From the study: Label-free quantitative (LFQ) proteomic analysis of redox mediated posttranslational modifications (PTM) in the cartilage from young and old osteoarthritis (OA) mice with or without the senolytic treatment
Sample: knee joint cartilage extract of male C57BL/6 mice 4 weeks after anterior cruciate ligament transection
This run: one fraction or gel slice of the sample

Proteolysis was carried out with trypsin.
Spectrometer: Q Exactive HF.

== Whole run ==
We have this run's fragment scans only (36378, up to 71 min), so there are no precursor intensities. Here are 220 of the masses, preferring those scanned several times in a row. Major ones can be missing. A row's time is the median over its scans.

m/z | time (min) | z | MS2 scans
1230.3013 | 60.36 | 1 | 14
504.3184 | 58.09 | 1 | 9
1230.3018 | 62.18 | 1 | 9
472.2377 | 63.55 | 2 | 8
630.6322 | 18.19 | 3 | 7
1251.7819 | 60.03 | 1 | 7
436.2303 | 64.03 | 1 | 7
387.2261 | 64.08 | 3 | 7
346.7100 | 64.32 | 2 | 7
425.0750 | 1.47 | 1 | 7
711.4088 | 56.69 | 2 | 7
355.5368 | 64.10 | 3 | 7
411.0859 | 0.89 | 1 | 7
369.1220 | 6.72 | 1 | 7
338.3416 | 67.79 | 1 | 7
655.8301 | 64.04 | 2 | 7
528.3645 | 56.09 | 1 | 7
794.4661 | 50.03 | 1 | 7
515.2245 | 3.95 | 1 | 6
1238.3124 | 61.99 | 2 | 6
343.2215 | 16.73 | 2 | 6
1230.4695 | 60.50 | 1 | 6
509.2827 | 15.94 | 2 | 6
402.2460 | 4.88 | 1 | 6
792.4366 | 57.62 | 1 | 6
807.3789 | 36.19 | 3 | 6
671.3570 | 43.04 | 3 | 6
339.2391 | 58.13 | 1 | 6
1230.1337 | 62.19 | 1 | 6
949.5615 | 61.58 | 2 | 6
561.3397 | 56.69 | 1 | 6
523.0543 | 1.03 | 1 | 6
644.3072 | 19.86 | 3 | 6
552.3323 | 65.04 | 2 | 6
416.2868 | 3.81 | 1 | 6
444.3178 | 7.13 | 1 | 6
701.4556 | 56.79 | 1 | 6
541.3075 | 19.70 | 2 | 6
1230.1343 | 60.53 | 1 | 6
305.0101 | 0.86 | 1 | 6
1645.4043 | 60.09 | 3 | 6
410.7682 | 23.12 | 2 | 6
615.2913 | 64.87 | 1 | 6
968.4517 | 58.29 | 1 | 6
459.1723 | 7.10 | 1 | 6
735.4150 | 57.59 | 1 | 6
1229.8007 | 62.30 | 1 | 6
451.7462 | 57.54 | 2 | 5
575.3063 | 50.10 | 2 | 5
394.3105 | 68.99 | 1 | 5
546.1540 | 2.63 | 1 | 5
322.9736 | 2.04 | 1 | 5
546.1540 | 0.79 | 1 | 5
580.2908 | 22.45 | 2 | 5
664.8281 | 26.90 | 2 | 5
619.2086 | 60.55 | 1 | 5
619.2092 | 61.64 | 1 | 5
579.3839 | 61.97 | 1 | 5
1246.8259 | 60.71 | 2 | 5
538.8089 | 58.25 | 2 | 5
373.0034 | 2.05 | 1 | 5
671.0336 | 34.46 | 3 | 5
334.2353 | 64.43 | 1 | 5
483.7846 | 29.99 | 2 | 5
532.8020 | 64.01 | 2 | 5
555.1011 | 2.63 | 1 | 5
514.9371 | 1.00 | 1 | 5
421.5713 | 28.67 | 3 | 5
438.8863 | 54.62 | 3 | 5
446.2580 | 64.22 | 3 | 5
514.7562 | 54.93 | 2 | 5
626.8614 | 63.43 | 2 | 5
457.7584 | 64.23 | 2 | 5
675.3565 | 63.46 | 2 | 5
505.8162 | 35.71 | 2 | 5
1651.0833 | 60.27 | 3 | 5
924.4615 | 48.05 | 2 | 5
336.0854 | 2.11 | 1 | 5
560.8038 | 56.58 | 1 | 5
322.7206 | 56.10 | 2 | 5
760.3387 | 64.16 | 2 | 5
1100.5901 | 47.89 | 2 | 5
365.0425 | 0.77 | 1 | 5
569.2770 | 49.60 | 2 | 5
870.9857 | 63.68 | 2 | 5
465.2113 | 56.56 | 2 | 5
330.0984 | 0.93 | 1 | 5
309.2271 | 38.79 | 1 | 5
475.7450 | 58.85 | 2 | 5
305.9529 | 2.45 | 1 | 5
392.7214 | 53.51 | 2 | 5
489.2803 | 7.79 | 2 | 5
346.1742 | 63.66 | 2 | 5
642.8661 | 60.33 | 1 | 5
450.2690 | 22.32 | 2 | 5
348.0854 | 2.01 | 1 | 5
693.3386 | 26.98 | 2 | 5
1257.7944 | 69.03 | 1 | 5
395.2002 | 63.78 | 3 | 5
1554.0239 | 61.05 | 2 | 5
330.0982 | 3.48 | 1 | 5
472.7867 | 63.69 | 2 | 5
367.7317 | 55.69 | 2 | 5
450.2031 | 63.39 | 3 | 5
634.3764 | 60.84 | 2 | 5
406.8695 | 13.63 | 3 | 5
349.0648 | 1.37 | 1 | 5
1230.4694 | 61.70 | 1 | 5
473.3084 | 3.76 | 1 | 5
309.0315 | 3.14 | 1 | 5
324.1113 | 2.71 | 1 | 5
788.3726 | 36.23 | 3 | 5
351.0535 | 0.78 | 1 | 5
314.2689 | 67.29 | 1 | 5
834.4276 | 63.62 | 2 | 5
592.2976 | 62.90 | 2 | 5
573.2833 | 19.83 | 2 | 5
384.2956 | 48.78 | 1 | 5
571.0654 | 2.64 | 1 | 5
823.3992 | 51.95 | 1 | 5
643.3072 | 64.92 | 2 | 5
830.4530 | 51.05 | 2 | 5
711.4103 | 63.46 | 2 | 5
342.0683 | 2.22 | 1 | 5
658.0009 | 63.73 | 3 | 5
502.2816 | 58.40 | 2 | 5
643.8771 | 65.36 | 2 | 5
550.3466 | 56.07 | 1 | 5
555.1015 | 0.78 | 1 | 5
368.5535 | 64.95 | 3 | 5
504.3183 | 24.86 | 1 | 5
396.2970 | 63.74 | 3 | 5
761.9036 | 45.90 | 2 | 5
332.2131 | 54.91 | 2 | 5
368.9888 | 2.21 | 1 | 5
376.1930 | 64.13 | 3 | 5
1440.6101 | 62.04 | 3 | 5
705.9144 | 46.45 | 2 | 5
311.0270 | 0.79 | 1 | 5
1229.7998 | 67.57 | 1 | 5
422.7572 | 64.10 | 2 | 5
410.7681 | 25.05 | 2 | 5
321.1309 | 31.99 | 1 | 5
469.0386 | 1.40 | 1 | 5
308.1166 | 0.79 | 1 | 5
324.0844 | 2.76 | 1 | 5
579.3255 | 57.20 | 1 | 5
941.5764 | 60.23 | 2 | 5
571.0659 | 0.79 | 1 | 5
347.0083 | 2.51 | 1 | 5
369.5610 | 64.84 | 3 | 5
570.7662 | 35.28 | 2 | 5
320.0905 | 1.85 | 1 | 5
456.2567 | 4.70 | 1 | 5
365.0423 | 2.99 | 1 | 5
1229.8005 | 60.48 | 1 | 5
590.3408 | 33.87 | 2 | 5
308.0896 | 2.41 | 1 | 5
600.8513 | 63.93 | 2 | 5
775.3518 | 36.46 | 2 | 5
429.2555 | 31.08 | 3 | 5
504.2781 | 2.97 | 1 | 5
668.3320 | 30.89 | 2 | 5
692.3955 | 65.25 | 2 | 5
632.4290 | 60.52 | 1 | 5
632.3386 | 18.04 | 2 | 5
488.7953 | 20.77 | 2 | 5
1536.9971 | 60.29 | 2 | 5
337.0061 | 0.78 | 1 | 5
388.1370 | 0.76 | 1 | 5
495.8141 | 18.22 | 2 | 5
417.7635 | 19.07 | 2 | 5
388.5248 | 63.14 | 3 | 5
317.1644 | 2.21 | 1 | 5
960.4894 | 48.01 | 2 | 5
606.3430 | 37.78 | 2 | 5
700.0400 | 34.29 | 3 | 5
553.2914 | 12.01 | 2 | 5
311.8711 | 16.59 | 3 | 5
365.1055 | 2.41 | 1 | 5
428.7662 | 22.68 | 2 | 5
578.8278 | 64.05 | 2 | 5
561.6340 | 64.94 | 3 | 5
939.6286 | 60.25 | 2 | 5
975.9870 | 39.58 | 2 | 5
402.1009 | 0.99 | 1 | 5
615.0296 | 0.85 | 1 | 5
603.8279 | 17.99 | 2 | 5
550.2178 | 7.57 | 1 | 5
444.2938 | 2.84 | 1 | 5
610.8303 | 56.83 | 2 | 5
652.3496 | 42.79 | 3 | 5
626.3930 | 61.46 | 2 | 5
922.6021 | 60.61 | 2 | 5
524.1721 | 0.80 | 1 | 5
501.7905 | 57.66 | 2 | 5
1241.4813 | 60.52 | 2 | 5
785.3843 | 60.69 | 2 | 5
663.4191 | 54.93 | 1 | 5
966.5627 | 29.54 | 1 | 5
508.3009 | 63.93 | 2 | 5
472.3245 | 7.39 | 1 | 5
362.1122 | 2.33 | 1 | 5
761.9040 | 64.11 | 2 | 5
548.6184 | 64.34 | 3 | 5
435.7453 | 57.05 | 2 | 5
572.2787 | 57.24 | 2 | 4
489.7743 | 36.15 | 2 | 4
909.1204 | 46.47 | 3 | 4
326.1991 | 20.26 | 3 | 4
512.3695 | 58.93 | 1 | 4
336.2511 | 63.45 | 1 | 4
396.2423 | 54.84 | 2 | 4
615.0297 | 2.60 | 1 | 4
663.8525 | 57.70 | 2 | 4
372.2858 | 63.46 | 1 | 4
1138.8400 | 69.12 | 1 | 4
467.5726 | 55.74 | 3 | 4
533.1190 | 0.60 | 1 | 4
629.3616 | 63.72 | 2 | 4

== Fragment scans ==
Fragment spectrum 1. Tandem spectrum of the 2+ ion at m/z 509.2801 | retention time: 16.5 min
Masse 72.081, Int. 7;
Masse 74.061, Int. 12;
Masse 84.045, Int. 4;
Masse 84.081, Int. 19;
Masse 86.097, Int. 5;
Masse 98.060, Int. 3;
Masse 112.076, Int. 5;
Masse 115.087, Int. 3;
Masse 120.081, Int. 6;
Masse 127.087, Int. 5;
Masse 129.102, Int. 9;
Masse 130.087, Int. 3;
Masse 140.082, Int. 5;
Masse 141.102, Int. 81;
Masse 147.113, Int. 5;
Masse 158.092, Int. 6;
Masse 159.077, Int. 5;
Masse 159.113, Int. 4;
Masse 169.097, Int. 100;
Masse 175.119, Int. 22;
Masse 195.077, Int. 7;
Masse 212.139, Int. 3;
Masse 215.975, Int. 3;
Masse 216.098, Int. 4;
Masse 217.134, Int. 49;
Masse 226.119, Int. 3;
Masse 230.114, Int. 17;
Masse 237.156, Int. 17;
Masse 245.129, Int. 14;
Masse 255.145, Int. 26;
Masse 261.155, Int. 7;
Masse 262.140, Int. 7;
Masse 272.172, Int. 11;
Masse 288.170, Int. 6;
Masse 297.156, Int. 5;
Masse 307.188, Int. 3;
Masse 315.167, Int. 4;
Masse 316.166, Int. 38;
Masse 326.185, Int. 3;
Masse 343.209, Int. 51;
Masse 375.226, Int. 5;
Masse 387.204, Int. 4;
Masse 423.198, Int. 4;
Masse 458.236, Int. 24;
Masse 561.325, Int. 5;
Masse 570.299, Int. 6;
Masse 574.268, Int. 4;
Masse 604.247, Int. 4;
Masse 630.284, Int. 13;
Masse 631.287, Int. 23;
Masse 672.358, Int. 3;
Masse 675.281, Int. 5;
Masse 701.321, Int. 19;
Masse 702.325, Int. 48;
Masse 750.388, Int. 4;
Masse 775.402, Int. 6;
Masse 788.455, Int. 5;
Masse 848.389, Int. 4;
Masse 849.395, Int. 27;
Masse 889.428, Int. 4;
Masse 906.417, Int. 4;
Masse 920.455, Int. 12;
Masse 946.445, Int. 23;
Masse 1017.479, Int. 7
Best candidate: TQVQSVIDK
P(correct): 90%
Protein: Apolipoprotein A-I (Apoa1, Q00623)
Identified fragments: immonium V (72.081), a1 (74.061), immonium Q-NH3 (84.045), immonium K-NH3 (84.081), immonium L/I (86.097), y1-H2O (129.102), y1-NH3 (130.087), y1 (147.113), b2 (230.114), y2 (262.140), y3 (375.226), y5 (561.325), y6-NH3 (672.358), y7 (788.455)

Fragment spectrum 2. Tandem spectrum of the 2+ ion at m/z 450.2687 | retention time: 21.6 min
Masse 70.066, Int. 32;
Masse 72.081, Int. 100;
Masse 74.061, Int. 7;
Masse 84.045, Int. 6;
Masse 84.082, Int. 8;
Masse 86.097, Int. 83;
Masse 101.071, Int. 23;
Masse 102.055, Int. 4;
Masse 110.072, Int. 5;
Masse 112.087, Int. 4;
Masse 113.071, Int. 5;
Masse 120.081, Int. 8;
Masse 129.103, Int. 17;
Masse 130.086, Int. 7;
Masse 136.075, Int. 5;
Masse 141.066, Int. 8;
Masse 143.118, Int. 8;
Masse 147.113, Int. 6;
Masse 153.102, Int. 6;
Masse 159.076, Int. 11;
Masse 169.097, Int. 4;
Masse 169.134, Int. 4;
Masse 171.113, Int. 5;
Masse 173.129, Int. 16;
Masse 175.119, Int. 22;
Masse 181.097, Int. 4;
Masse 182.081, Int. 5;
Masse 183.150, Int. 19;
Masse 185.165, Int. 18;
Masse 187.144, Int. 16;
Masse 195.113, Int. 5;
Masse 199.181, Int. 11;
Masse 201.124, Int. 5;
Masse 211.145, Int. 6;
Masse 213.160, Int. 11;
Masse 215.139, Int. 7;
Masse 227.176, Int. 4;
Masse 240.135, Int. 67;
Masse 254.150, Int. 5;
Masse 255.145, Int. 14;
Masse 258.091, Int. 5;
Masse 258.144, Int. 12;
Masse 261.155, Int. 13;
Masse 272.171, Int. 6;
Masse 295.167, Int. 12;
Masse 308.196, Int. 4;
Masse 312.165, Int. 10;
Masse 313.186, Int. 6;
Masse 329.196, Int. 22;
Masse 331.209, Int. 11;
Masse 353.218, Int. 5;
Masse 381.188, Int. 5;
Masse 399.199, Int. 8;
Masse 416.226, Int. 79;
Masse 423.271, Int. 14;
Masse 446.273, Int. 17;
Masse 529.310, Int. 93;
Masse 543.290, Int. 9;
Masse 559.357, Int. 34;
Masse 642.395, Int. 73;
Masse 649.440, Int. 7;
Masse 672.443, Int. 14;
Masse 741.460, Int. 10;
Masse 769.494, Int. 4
Best candidate: GTVLLSGPR
P(correct): 99%
Protein: Large ribosomal subunit protein eL18 (Rpl18, P35980)
Identified fragments: immonium P (70.066), immonium V (72.081), immonium T (74.061), immonium L/I (86.097), immonium R-NH3 (112.087), b2-H2O (141.066), b2 (159.076), int(TV-CO) (173.129), y1 (175.119), int(VL-CO) (185.165), int(LL-CO) (199.181), int(TV) (201.124), int(VL) (213.160), int(LL) (227.176), b3-H2O (240.135), y2-NH3 (255.145), b3 (258.144), y2 (272.171), y3-NH3 (312.165), y6-NH3(2+) (313.186), y3 (329.196), b4-H2O (353.218), y4-NH3 (399.199), y4 (416.226), y5 (529.310), y6 (642.395), y7 (741.460)

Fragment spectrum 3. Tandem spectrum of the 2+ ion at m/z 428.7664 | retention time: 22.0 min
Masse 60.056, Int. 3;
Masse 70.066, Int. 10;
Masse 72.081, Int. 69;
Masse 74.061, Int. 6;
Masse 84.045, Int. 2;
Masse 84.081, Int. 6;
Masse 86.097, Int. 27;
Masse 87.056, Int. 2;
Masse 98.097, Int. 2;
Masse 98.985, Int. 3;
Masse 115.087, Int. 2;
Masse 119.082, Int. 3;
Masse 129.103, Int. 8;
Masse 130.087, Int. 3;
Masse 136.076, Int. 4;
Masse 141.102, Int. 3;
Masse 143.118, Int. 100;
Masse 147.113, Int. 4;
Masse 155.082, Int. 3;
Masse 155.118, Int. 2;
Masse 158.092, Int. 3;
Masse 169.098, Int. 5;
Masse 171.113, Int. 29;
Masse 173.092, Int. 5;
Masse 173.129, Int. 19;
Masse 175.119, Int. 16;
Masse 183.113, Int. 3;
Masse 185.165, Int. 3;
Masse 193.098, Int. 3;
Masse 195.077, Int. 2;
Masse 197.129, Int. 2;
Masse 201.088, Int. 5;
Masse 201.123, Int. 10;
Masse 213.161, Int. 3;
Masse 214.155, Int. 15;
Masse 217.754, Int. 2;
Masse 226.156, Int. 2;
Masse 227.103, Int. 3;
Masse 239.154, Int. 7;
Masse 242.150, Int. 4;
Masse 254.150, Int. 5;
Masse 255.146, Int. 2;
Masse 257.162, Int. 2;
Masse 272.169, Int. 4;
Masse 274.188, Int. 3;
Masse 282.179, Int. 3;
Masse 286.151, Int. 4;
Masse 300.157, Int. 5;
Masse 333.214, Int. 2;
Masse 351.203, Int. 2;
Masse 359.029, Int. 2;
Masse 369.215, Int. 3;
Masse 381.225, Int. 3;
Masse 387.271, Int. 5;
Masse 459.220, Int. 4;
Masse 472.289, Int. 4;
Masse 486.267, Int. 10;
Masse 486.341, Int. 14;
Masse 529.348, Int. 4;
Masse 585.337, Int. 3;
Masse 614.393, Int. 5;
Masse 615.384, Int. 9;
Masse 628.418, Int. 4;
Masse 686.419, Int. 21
Best candidate: AVAEVLVR
P(correct): 99%
Protein: Endophilin-A2 (Sh3gl1, Q62419)
Identified fragments: immonium V (72.081), immonium E-H2O (84.045), immonium L/I (86.097), a2 (143.118), y1-NH3 (158.092), b2 (171.113), int(AE-CO) (173.092), y1 (175.119), int(VL-CO) (185.165), int(AE) (201.088), int(VL) (213.161), a3 (214.155), b3 (242.150), y2-NH3 (257.162), y2 (274.188), int(VAE) (300.157), y3 (387.271), y4 (486.341), y5 (615.384), y6 (686.419)

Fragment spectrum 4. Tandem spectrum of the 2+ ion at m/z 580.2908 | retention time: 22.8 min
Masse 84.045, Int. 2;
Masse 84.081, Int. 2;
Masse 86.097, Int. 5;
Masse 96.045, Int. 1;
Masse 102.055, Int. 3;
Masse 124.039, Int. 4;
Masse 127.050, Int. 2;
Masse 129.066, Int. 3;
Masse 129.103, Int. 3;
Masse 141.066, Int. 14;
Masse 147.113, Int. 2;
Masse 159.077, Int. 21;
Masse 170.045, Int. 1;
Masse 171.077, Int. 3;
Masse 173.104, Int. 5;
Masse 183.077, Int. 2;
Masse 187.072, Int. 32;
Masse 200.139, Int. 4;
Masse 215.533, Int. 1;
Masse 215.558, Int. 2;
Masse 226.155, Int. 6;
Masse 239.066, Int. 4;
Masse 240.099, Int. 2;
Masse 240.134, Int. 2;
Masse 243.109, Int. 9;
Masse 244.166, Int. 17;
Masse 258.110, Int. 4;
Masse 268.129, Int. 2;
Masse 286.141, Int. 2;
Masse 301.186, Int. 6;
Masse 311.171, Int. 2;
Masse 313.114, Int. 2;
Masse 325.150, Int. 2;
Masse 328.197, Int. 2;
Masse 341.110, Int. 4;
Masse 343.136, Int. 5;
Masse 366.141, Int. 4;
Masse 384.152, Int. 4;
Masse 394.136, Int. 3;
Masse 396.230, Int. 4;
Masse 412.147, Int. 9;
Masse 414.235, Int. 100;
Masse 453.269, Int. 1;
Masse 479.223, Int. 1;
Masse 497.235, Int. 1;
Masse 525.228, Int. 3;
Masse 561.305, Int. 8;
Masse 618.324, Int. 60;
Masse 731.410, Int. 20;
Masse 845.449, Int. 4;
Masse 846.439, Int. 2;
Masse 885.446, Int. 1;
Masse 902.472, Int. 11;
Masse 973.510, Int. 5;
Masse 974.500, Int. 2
Best candidate: GEAGNIGFP(+15.99)GPK
P(correct): 90%
Protein: Collagen alpha-2(I) chain (Col1a2, Q01149)
Identified fragments: immonium E-H2O (84.045), immonium K-NH3 (84.081), immonium L/I (86.097), immonium E (102.055), int(AG) (129.066), y1-H2O (129.103), y1 (147.113), a2 (159.077), int(P(+15.99)G) (171.077), b2 (187.072), y2-H2O (226.155), b3-H2O (240.099), int(AGN) (243.109), y2 (244.166), b3 (258.110), int(P(+15.99)GP) (268.129), y3 (301.186), b5-NH3 (412.147), y4 (414.235), b6-NH3 (525.228), y5 (561.305), y6 (618.324), y7 (731.410), y8 (845.449), y9-NH3 (885.446), y9 (902.472), y10 (973.510)

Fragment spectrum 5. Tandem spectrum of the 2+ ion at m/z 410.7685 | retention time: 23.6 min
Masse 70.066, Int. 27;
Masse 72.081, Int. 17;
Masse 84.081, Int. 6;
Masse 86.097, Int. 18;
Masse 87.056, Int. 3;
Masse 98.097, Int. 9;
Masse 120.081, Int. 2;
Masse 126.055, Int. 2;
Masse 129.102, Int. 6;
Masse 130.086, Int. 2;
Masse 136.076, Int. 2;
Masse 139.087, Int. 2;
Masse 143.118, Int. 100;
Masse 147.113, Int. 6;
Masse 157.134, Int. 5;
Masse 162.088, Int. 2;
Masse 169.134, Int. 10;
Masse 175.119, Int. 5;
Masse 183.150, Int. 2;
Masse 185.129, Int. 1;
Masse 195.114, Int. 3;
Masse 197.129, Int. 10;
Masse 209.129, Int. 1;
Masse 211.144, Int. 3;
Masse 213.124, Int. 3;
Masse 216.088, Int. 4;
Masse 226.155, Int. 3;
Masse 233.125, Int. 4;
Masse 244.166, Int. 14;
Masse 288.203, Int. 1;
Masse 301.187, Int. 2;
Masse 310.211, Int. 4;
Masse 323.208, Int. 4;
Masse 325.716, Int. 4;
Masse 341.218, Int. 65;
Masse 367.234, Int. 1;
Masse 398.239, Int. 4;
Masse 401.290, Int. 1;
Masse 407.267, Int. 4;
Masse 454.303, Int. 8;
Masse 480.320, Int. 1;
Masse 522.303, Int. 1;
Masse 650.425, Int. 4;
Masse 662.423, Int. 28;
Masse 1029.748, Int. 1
Best candidate: AVPVIPPK
P(correct): 99%
Protein: Rho GTPase-activating protein 31 (Arhgap31, A6X8Z5)
Identified fragments: immonium P (70.066), immonium V (72.081), immonium K-NH3 (84.081), immonium L/I (86.097), y1-H2O (129.102), y1-NH3 (130.086), a2 (143.118), y1 (147.113), int(VP-CO) (169.134), int(IP-CO) (183.150), int(PP) (195.114), int(VP) (197.129), int(IP) (211.144), y2-H2O (226.155), y2 (244.166), int(PVI) (310.211), y3-H2O (323.208), y6(2+) (325.716), y3 (341.218), b4 (367.234), int(PVIP) (407.267), y4 (454.303), b5 (480.320), y6 (650.425)

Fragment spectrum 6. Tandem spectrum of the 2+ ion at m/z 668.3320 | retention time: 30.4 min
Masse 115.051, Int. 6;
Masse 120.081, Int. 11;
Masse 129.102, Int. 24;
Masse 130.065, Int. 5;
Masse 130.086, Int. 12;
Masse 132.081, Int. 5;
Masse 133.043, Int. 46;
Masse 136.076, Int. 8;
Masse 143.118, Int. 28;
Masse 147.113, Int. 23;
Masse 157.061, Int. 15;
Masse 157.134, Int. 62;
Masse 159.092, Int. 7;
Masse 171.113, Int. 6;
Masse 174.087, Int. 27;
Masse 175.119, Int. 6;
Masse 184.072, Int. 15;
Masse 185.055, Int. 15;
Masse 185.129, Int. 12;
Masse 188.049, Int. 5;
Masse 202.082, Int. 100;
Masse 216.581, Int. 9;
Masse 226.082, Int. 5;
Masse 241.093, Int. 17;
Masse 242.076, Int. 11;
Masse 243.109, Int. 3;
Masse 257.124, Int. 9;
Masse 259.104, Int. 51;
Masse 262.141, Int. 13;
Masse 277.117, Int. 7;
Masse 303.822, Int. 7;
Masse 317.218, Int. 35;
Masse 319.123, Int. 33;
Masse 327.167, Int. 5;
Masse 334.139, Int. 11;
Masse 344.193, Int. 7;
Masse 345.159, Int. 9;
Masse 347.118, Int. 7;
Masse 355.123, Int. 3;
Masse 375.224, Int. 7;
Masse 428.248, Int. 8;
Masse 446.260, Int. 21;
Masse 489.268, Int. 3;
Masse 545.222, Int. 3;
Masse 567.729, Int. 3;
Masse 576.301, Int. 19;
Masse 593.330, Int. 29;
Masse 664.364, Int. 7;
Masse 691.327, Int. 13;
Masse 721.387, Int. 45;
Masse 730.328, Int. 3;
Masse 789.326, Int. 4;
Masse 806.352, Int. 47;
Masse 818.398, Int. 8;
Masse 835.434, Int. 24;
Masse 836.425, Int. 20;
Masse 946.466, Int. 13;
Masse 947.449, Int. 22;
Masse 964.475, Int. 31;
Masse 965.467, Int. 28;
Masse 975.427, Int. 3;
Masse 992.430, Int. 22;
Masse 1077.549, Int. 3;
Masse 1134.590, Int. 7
Best candidate: NSGIENGAFQ(+0.98)GLK
P(correct): 99%
Protein: Decorin (Dcn, P28654)
Identified fragments: immonium F (120.081), y1-H2O (129.102), y1-NH3 (130.086), int(GI-CO) (143.118), y1 (147.113), int(GI) (171.113), a2 (174.087), b2-H2O (184.072), b2-NH3 (185.055), b2 (202.082), b3-H2O (241.093), b3-NH3 (242.076), int(NGA) (243.109), b3 (259.104), int(FQ(+0.98)) (277.117), y3 (317.218), int(FQ(+0.98)G) (334.139), y4-H2O (428.248), y4 (446.260), y5-NH3 (576.301), y5 (593.330), y6 (664.364), y7 (721.387), y8-NH3 (818.398), y8 (835.434), y9-H2O (946.466), y9-NH3 (947.449), y9 (964.475), y10 (1077.549), y11 (1134.590)

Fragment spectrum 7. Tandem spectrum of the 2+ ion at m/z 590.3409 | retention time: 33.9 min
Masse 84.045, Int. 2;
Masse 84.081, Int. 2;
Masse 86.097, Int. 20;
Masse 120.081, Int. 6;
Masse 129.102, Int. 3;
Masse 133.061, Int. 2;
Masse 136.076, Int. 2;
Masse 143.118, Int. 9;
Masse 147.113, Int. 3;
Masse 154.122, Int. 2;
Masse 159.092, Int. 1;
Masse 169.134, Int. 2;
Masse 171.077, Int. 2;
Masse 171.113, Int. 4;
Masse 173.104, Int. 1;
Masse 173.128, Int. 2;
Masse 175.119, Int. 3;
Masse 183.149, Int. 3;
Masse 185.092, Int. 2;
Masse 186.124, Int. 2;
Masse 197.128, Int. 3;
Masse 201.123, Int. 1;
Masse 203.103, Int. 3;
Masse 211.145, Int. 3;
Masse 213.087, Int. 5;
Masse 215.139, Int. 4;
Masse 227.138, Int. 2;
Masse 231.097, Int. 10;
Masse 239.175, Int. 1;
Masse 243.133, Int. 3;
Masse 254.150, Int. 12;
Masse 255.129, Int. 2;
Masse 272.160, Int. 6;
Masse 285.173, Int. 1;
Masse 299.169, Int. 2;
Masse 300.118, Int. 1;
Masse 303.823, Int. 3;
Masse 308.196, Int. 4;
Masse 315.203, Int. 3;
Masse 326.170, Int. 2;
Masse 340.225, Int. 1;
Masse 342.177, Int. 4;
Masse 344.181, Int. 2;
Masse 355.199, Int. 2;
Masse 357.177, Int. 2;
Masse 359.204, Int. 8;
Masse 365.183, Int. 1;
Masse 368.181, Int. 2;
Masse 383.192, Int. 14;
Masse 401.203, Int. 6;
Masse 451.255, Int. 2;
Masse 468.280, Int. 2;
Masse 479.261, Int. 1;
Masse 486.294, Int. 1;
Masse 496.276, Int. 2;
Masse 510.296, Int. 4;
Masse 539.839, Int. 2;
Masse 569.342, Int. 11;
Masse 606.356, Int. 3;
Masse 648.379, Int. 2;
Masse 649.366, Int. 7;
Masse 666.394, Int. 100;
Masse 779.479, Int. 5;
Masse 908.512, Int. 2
Best candidate: GLTEIPPIPSR
P(correct): 99%
Protein: Keratocan (Kera, O35367)
Identified fragments: immonium E-H2O (84.045), immonium L/I (86.097), a2 (143.118), b2 (171.113), y1 (175.119), int(IP-CO) (183.149), int(PS) (185.092), int(LT-H2O) (197.128), int(TE-CO) (203.103), int(IP) (211.145), int(TE-H2O) (213.087), int(LT) (215.139), int(TE) (231.097), int(EI) (243.133), b3-H2O (254.150), b3 (272.160), y5(2+) (285.173), int(IPP) (308.196), int(LTE-H2O) (326.170), y3-NH3 (342.177), int(LTE) (344.181), y3 (359.204), b4-H2O (383.192), b4 (401.203), b5-H2O (496.276), y5 (569.342), y6-H2O (648.379), y6-NH3 (649.366), y6 (666.394), y7 (779.479), y8 (908.512)

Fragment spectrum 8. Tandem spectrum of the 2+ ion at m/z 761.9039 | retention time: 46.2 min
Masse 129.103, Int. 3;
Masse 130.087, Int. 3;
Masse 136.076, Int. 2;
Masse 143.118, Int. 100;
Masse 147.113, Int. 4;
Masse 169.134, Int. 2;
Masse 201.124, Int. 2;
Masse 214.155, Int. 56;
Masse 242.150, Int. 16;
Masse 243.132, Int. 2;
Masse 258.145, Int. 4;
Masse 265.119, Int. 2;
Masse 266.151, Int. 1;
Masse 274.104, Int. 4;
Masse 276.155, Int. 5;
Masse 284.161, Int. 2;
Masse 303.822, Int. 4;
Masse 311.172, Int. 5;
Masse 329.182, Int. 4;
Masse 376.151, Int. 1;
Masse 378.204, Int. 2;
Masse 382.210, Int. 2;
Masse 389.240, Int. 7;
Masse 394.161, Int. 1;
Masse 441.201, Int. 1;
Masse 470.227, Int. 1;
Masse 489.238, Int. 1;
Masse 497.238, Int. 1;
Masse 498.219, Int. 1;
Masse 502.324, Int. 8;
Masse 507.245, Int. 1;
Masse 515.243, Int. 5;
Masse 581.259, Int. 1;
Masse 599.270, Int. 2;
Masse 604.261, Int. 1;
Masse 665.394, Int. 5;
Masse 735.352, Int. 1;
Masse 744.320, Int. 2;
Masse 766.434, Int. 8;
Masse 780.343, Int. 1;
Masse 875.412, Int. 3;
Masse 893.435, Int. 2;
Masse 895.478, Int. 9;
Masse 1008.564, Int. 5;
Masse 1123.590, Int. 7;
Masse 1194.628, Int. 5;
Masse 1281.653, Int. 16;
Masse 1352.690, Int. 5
Best candidate: (+57.02)-LASADIETYLLEK
P(correct): 75%
Could also be: another sequence or form (25%)
Protein: Myosin-4 (Myh4, Q5SX39) (or a close relative), if the peptide is right
Identified fragments: y1-H2O (129.103), y1-NH3 (130.087), immonium Y (136.076), a1 (143.118), y1 (147.113), a2 (214.155), b2 (242.150), y2-H2O (258.145), int(TY) (265.119), int(SAD) (274.104), y2 (276.155), b3-H2O (311.172), b3 (329.182), int(ETY-H2O) (376.151), int(TYL) (378.204), b4-H2O (382.210), y3 (389.240), int(ETY) (394.161), b5-H2O (497.238), y4 (502.324), int(IETY) (507.245), b5 (515.243), y5 (665.394), y6 (766.434), y7 (895.478), y8 (1008.564), y9 (1123.590), y10 (1194.628), y11 (1281.653), y12 (1352.690)

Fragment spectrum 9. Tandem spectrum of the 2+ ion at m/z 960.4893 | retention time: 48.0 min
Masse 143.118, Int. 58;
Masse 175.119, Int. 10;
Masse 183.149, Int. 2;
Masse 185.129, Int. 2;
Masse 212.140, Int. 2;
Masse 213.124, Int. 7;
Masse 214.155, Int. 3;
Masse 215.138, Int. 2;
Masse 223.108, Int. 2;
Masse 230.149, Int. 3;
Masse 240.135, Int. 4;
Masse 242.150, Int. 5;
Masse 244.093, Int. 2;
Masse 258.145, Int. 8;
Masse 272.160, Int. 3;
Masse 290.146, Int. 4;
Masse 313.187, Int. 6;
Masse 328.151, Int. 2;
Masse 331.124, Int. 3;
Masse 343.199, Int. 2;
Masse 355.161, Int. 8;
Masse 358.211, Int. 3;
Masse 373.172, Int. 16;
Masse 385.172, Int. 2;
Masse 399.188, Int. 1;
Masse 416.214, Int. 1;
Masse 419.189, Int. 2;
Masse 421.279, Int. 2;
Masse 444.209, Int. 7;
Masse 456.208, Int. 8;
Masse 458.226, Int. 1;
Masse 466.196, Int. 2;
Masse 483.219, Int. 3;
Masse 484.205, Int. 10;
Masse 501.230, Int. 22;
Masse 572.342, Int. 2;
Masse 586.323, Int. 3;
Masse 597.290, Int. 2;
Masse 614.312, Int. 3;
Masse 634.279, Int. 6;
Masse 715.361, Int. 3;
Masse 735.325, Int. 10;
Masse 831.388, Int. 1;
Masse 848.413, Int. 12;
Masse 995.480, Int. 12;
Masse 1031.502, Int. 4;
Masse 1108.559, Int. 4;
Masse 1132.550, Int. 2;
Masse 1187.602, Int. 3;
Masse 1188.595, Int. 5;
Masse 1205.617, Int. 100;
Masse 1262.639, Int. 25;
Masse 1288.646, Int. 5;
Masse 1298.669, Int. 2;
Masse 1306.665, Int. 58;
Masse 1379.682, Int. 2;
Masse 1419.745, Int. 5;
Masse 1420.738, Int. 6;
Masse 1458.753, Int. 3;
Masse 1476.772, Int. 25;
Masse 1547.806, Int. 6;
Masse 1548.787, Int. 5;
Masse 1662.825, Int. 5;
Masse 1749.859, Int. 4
Best candidate: (+57.02)-LSDAGITPLFLTSQEDR
P(correct): 75%
Could also be: another sequence or form (25%)
Protein: Collagen alpha-3(VI) chain (Col6a3, E9PWQ3), if the peptide is right
Identified fragments: a1 (143.118), y1 (175.119), int(IT) (215.138), a2 (230.149), b2-H2O (240.135), int(AGI) (242.150), int(DAG) (244.093), b2 (258.145), int(GIT) (272.160), y2 (290.146), int(SDAG) (331.124), int(AGIT) (343.199), b3-H2O (355.161), int(PLF) (358.211), b3 (373.172), a4 (416.214), y3 (419.189), b4 (444.209), b5-H2O (483.219), b5 (501.230), int(PLFLT) (572.342), a6 (586.323), b6 (614.312), y5 (634.279), b7 (715.361), y6 (735.325), y7-NH3 (831.388), y7 (848.413), y8 (995.480), y9 (1108.559), y10-H2O (1187.602), y10-NH3 (1188.595), y10 (1205.617), y11-H2O (1288.646), y11 (1306.665), y12 (1419.745), y12 M+1 (1420.738), y13-H2O (1458.753), y13 (1476.772), y14 (1547.806), y15 (1662.825), y16 (1749.859)

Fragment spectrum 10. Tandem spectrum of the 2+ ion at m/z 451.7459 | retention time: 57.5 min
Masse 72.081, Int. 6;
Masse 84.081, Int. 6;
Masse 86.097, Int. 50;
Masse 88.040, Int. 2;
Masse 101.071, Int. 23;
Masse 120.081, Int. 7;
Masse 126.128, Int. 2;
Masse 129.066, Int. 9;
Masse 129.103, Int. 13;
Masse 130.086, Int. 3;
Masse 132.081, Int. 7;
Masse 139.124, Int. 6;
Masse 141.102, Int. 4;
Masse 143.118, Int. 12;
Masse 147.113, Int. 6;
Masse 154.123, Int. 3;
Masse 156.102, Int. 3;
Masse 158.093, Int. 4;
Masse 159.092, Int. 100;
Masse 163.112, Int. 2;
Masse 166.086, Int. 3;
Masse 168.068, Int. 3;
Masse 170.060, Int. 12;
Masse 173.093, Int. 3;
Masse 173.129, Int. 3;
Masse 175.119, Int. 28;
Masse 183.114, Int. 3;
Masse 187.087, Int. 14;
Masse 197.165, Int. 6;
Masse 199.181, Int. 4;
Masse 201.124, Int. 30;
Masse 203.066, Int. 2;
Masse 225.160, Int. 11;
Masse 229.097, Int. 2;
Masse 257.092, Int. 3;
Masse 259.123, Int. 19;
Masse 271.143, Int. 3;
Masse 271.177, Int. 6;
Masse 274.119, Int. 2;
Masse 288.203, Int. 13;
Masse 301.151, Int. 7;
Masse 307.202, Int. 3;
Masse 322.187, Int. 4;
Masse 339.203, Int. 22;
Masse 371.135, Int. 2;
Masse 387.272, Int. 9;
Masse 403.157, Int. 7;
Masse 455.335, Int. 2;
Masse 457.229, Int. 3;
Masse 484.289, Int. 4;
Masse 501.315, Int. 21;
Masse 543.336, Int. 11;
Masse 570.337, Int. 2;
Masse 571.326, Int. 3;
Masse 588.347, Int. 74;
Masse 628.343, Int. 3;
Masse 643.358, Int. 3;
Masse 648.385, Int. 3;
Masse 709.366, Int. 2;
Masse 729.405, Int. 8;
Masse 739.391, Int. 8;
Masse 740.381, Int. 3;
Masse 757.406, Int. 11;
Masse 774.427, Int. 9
Best candidate: GAWSNVLR
P(correct): 99%
Protein: ADP/ATP translocase 1 (Slc25a4, P48962) (or a close relative)
Identified fragments: immonium V (72.081), immonium L/I (86.097), a2 (101.071), b2 (129.066), y1-NH3 (158.093), immonium W (159.092), y1 (175.119), y2-NH3 (271.177), int(WS) (274.119), y2 (288.203), int(SNV) (301.151), y3 (387.272), y4-NH3 (484.289), y4 (501.315), y5-H2O (570.337), y5-NH3 (571.326), y5 (588.347), y6-NH3 (757.406), y6 (774.427)

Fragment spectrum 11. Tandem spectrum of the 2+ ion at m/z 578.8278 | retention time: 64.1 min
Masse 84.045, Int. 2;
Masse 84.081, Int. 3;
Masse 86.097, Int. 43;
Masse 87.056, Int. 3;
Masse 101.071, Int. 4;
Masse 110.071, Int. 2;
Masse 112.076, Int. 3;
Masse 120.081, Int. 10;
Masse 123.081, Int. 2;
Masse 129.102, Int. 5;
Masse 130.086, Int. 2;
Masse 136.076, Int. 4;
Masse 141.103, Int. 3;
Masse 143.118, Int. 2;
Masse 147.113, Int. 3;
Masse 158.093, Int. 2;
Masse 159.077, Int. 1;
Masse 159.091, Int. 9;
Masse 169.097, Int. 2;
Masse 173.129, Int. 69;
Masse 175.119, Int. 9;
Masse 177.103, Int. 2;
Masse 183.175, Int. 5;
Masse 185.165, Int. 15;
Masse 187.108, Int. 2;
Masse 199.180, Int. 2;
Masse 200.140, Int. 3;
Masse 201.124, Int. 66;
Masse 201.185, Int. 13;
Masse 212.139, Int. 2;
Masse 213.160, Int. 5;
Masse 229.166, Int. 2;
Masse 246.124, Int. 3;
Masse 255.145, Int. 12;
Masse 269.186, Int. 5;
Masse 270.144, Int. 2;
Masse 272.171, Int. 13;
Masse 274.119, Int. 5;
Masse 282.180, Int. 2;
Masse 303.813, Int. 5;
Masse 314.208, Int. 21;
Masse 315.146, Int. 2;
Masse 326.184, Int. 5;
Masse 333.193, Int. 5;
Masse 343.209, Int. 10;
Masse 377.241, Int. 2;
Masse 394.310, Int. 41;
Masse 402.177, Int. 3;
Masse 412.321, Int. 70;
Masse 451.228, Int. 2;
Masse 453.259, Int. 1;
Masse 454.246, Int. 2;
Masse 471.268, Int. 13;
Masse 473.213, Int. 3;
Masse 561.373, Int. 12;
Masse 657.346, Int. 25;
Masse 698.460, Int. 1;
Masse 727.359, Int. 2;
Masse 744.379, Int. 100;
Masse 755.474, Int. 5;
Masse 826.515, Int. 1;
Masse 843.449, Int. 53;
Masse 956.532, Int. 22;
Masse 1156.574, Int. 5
Best candidate: SLLVSWQAPR
P(correct): 99%
Protein: Fibronectin (Fn1, P11276)
Identified fragments: immonium Q-NH3 (84.045), immonium L/I (86.097), immonium Q (101.071), int(AP-CO) (141.103), y1-NH3 (158.093), immonium W (159.091), int(AP) (169.097), a2 (173.129), y1 (175.119), int(LV-CO) (185.165), int(VS) (187.108), b2 (201.124), int(LV) (213.160), int(SW-CO) (246.124), y2-NH3 (255.145), y2 (272.171), int(SW) (274.119), b3 (314.208), int(WQ) (315.146), y3-NH3 (326.184), y3 (343.209), int(SWQ) (402.177), y4-H2O (453.259), y4-NH3 (454.246), y4 (471.268), int(SWQA) (473.213), y5 (657.346), y6-NH3 (727.359), y6 (744.379), y7 (843.449), y8 (956.532)

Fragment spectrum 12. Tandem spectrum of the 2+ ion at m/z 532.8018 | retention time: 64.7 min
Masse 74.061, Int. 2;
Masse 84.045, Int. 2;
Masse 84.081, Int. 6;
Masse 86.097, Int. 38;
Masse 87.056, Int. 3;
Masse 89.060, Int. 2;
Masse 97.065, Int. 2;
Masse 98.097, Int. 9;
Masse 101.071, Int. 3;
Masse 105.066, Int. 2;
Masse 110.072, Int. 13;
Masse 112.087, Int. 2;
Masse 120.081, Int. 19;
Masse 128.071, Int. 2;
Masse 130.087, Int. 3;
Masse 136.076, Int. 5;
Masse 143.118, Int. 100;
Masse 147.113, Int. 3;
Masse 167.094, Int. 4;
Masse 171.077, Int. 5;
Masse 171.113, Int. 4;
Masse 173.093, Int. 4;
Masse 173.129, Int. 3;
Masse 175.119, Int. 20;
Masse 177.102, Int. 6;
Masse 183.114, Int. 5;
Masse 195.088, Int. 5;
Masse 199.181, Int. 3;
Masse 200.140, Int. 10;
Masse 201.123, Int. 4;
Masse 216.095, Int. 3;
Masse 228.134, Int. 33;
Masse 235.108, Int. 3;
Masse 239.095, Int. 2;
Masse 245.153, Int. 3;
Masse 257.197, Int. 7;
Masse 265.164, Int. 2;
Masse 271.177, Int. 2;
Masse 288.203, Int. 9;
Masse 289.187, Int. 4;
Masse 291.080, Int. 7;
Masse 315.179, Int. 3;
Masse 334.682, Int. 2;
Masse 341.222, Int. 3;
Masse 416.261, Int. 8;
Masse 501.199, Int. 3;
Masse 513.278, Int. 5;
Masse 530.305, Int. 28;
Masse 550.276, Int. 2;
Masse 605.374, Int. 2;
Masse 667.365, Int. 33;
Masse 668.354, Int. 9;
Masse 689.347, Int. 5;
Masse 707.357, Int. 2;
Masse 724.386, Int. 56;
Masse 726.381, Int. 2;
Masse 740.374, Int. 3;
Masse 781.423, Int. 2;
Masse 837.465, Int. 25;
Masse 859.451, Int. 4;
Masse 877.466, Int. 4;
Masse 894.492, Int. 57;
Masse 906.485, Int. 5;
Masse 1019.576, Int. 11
Best candidate: (+57.02)-LGLGHNQIR
P(correct): 90%
Protein: Biglycan (Bgn, P28653)
Identified fragments: immonium Q-NH3 (84.045), immonium L/I (86.097), immonium N (87.056), immonium Q (101.071), immonium H (110.072), immonium R-NH3 (112.087), a1 (143.118), int(GH-CO) (167.094), b1 (171.113), y1 (175.119), int(GH) (195.088), a2 (200.140), b2 (228.134), y2-NH3 (271.177), y2 (288.203), b3 (341.222), y3 (416.261), y4-NH3 (513.278), y4 (530.305), y5 (667.365), y6-NH3 (707.357), y6 (724.386), y7 (837.465), y8-NH3 (877.466), y8 (894.492)

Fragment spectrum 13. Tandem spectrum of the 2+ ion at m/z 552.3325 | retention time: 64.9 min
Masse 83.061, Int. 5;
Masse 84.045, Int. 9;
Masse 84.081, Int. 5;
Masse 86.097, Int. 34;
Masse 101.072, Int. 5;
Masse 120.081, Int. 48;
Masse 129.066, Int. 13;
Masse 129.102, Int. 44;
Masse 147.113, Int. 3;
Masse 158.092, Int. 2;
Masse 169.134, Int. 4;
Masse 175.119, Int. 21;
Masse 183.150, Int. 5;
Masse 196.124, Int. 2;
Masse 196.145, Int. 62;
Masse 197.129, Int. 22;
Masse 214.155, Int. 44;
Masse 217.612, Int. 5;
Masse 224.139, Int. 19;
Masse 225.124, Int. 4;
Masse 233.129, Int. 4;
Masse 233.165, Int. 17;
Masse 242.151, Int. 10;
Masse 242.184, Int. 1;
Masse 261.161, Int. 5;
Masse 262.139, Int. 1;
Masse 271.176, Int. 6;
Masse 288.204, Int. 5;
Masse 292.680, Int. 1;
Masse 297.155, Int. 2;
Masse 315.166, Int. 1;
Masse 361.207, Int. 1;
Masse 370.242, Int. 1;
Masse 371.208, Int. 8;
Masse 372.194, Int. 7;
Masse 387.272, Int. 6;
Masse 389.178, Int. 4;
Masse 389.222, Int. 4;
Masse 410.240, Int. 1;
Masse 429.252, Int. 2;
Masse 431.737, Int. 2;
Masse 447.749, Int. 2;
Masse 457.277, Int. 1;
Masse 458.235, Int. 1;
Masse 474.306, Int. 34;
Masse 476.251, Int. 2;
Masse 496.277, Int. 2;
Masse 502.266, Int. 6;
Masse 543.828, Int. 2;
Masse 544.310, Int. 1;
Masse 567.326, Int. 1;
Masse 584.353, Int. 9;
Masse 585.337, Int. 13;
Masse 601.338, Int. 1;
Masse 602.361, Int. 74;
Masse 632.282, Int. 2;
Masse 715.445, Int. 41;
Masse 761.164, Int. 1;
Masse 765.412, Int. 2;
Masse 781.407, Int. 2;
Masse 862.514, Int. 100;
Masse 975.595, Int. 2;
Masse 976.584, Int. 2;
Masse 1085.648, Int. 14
Best candidate: QIFIQSVIR
P(correct): 99%
Protein: Chitinase-like protein 3 (Chil3, O35744)
Identified fragments: immonium Q-NH3 (84.045), immonium L/I (86.097), a1 (101.072), immonium F (120.081), y1-NH3 (158.092), y1 (175.119), a2 (214.155), b2-H2O (224.139), b2-NH3 (225.124), int(IF-CO) (233.165), b2 (242.151), int(IF) (261.161), y2-NH3 (271.176), y2 (288.204), y5-H2O(2+) (292.680), int(QSV-H2O) (297.155), int(QSV) (315.166), y3-NH3 (370.242), b3-H2O (371.208), b3-NH3 (372.194), y3 (387.272), b3 (389.222), y4-NH3 (457.277), y4 (474.306), int(FIQS) (476.251), y5-H2O (584.353), y5-NH3 (585.337), y5 (602.361), y6 (715.445), y7 (862.514), y8 (975.595)

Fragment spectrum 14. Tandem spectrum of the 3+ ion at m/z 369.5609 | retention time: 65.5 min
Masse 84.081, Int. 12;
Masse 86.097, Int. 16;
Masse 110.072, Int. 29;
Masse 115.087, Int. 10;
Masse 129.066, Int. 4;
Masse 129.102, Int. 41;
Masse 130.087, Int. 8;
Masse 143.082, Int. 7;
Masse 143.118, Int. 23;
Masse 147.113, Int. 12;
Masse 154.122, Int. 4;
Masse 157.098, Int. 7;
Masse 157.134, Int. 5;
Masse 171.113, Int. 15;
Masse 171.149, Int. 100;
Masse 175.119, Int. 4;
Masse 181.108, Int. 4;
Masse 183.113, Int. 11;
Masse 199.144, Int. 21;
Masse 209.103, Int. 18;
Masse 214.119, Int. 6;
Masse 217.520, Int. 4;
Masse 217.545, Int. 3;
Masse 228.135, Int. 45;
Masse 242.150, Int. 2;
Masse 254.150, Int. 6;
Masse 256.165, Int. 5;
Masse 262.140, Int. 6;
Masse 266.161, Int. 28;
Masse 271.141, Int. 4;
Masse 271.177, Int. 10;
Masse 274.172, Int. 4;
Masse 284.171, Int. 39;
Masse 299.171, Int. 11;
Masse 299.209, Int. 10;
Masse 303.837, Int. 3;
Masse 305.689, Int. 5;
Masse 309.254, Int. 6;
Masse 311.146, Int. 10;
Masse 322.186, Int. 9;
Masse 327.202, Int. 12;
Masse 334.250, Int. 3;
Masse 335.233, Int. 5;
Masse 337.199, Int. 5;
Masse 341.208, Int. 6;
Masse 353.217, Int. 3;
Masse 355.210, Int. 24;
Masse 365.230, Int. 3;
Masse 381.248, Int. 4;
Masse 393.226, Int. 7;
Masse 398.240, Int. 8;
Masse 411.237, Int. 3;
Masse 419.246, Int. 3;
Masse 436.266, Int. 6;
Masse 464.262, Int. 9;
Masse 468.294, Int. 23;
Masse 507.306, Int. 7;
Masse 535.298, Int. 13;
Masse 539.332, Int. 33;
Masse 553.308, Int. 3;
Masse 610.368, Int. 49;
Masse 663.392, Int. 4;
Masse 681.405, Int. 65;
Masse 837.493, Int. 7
Best candidate: VVAGVAAALAHK
P(correct): 99%
Protein: a variant or close relative of Hemoglobin subunit beta-1 (Hbb-b1, P02088)
Identified fragments: immonium K-NH3 (84.081), immonium L/I (86.097), immonium H (110.072), int(AA-CO) (115.087), int(AG) (129.066), y1-H2O (129.102), y1-NH3 (130.087), int(AA) (143.082), int(VA-CO) (143.118), y1 (147.113), int(GV) (157.098), int(VA) (171.113), a2 (171.149), int(AH-CO) (181.108), b2 (199.144), int(AH) (209.103), int(AAA) (214.119), int(VAG) (228.135), int(VAA) (242.150), int(AAL) (256.165), y2-H2O (266.161), y2 (284.171), int(AGVA) (299.171), a4 (299.209), y6(2+) (305.689), int(LAH) (322.186), b4 (327.202), y3-H2O (337.199), y7(2+) (341.208), y3 (355.210), int(ALAH) (393.226), y9(2+) (419.246), y4 (468.294), y5 (539.332), y6 (610.368), y7 (681.405), y9 (837.493)

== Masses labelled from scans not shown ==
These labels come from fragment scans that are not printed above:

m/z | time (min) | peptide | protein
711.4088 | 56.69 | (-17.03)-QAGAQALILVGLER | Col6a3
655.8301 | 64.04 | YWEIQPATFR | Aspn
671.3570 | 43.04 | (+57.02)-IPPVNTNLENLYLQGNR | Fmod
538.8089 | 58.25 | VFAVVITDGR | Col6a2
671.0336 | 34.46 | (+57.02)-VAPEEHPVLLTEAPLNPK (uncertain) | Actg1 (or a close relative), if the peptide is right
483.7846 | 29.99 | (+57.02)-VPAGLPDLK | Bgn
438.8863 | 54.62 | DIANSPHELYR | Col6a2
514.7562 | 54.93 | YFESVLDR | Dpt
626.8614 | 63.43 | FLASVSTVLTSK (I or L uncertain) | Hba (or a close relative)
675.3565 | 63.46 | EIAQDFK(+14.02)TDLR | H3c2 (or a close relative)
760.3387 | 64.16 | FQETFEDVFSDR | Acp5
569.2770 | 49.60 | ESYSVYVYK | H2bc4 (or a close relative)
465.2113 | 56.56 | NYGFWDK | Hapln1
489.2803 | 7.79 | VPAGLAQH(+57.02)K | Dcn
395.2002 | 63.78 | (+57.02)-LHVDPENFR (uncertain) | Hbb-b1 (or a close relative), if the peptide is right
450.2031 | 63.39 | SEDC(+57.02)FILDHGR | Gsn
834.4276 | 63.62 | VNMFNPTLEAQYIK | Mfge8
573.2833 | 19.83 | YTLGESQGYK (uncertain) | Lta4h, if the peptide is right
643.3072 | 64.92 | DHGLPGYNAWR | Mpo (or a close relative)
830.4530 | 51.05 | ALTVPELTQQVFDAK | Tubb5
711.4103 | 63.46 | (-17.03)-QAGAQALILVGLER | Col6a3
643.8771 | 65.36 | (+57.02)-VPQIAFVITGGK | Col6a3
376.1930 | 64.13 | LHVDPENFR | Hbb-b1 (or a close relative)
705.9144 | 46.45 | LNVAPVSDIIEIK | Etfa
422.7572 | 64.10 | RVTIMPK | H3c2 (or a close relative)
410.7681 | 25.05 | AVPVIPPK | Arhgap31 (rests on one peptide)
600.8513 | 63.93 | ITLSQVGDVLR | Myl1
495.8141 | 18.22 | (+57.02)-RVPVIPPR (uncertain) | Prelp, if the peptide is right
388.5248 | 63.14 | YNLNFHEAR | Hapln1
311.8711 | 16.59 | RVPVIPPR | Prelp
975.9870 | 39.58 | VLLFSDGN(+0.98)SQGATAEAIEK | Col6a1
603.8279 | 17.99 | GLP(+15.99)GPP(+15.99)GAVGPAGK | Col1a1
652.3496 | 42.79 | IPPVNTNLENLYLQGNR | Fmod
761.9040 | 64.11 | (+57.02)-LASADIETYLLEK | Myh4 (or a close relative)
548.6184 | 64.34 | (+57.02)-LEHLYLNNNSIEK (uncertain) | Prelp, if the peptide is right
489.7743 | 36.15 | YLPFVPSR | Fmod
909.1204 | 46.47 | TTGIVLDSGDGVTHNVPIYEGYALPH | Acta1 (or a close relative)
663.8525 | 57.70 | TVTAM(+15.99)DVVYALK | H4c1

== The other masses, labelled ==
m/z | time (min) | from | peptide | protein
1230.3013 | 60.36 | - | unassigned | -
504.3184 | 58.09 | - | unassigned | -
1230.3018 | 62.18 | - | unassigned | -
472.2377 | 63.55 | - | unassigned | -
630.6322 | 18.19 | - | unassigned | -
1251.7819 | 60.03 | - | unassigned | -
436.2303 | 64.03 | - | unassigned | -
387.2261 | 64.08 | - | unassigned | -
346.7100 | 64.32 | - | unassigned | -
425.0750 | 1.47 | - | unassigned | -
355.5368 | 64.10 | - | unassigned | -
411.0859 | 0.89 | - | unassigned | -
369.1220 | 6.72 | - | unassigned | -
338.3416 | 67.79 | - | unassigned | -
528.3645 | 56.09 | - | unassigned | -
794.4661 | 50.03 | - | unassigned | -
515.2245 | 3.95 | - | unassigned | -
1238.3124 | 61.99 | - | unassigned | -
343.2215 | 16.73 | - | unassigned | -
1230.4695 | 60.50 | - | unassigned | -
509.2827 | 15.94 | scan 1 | TQVQSVIDK | Apoa1
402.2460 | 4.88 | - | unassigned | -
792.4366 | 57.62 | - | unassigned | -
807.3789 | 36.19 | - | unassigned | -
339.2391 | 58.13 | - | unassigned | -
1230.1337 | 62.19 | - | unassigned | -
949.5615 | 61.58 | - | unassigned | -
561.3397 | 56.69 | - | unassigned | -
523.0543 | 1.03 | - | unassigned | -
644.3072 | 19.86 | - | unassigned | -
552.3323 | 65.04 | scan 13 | QIFIQSVIR | Chil3
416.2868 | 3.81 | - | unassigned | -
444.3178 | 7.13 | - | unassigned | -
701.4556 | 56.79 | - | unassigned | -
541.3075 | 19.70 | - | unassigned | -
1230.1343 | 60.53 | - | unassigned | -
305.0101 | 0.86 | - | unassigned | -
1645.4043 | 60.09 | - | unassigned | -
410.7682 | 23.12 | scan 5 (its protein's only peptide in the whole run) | AVPVIPPK | Arhgap31 (rests on one peptide)
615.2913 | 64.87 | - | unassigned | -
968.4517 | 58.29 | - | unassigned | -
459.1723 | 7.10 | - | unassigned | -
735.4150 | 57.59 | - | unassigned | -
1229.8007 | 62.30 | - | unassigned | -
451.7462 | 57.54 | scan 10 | GAWSNVLR | Slc25a4 (or a close relative)
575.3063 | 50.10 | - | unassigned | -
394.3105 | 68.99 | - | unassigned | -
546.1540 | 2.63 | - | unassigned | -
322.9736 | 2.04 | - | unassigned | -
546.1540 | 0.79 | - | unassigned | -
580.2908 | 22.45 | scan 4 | GEAGNIGFP(+15.99)GPK | Col1a2
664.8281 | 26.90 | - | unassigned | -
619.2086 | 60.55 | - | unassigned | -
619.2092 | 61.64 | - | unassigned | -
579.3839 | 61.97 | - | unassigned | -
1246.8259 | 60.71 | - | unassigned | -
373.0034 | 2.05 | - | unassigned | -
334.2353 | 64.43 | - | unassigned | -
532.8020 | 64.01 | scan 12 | (+57.02)-LGLGHNQIR | Bgn
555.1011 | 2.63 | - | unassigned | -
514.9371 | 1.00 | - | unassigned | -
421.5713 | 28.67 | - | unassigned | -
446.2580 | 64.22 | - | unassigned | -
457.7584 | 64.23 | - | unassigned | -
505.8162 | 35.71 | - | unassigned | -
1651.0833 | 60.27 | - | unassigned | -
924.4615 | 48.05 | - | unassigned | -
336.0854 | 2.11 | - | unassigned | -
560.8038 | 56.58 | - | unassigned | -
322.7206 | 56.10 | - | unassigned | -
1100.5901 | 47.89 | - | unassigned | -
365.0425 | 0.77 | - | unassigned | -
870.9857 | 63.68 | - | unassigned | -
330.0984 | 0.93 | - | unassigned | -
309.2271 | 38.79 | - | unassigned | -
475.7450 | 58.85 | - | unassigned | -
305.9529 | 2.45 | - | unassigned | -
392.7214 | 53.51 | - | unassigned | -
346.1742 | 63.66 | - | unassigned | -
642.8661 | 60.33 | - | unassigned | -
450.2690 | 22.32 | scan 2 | GTVLLSGPR | Rpl18
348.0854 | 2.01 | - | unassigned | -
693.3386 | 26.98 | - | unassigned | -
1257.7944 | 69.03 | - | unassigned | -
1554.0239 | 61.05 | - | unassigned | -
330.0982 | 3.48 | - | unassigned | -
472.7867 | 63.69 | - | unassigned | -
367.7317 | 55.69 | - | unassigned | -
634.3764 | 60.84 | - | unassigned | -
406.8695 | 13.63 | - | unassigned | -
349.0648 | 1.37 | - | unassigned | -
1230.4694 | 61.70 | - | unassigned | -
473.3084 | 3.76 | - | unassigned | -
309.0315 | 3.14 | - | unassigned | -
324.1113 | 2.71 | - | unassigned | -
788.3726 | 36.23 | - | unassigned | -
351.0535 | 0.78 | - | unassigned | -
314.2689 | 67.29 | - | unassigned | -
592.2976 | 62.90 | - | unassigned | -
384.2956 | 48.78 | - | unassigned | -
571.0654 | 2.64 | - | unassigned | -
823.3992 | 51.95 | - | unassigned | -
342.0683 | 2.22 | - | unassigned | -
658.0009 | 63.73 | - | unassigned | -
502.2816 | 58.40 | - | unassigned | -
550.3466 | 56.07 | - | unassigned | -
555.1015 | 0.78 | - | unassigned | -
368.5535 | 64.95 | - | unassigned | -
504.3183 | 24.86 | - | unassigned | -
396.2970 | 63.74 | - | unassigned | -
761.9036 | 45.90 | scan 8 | (+57.02)-LASADIETYLLEK (uncertain) | Myh4 (or a close relative), if the peptide is right
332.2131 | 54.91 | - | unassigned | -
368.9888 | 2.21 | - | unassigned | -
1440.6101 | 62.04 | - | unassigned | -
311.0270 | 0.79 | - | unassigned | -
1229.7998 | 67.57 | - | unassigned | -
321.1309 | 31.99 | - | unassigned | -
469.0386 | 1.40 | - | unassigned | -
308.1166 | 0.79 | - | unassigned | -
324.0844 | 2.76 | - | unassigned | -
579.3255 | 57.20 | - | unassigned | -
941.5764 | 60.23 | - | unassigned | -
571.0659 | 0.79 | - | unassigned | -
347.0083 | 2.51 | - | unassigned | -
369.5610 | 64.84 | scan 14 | VVAGVAAALAHK | a variant or close relative of Hbb-b1
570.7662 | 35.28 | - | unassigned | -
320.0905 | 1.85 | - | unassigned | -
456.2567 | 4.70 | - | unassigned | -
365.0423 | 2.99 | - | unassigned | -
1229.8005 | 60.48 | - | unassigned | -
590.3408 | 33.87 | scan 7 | GLTEIPPIPSR | Kera
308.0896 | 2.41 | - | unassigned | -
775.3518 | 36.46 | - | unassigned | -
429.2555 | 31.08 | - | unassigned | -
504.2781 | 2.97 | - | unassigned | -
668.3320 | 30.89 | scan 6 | NSGIENGAFQ(+0.98)GLK | Dcn
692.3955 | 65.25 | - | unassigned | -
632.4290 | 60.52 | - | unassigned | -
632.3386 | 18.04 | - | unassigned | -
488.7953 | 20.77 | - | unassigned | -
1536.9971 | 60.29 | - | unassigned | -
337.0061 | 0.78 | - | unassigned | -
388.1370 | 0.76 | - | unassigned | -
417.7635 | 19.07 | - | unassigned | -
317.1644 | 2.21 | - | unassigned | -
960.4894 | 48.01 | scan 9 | (+57.02)-LSDAGITPLFLTSQEDR (uncertain) | Col6a3, if the peptide is right
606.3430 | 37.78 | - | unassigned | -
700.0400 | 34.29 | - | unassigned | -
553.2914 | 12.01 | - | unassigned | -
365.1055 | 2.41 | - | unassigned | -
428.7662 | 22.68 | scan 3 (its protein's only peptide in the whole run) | AVAEVLVR | Sh3gl1 (rests on one peptide)
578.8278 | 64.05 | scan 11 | SLLVSWQAPR | Fn1
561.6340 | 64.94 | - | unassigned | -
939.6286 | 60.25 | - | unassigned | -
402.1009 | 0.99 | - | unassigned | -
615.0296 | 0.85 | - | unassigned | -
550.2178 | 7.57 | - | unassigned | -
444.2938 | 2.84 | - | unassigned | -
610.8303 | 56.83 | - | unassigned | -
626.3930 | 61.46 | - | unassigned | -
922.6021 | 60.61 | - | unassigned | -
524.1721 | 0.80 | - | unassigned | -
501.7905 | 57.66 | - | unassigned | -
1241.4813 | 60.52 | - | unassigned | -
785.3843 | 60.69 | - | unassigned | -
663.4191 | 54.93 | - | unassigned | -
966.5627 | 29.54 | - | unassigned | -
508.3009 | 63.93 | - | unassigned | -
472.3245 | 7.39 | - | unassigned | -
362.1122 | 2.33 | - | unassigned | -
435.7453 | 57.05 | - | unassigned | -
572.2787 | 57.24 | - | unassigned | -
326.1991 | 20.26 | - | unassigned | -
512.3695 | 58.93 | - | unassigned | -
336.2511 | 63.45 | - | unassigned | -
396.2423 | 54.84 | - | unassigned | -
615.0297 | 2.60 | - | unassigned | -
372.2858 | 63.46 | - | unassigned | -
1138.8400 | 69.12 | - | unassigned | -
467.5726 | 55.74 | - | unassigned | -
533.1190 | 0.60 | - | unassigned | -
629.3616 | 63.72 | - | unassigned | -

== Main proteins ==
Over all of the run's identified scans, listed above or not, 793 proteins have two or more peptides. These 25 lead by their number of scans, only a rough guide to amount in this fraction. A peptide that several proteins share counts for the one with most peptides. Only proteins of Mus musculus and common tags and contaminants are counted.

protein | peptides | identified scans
Collagen alpha-3(VI) chain (Col6a3, E9PWQ3) | 80 | 237
Collagen alpha-1(XII) chain (Col12a1, Q60847) | 80 | 162
Hemoglobin subunit beta-1 (Hbb-b1, P02088) | 24 | 161
Titin (Ttn, A2ASS6) | 125 | 139
Prolargin (Prelp, Q9JK53) | 18 | 139
Myosin-4 (Myh4, Q5SX39) | 54 | 138
Decorin (Dcn, P28654) | 23 | 124
Collagen alpha-2(VI) chain (Col6a2, Q02788) | 25 | 102
Biglycan (Bgn, P28653) | 17 | 97
Fibronectin (Fn1, P11276) | 48 | 92
Actin, cytoplasmic 2 (Actg1, P63260) | 30 | 86
Histone H4 (H4c1, P62806) | 9 | 85
Collagen alpha-1(VI) chain (Col6a1, Q04857) | 28 | 81
Fibrillin-1 (Fbn1, Q61554) | 45 | 78
Tubulin beta-5 chain (Tubb5, P99024) | 22 | 68
Collagen alpha-1(I) chain (Col1a1, P11087) | 31 | 60
Collagen alpha-2(I) chain (Col1a2, Q01149) | 28 | 60
Albumin (Alb, P07724) | 26 | 60
Myeloperoxidase (Mpo, P11247) | 22 | 59
Lactadherin (Mfge8, P21956) | 16 | 55
Chitinase-like protein 3 (Chil3, O35744) | 15 | 48
Mimecan (Ogn, Q62000) | 13 | 48
Lactotransferrin (Ltf, P08071) | 27 | 47
Myosin-9 (Myh9, Q8VDD5) | 24 | 47
Aggrecan core protein (Acan, Q61282) | 20 | 47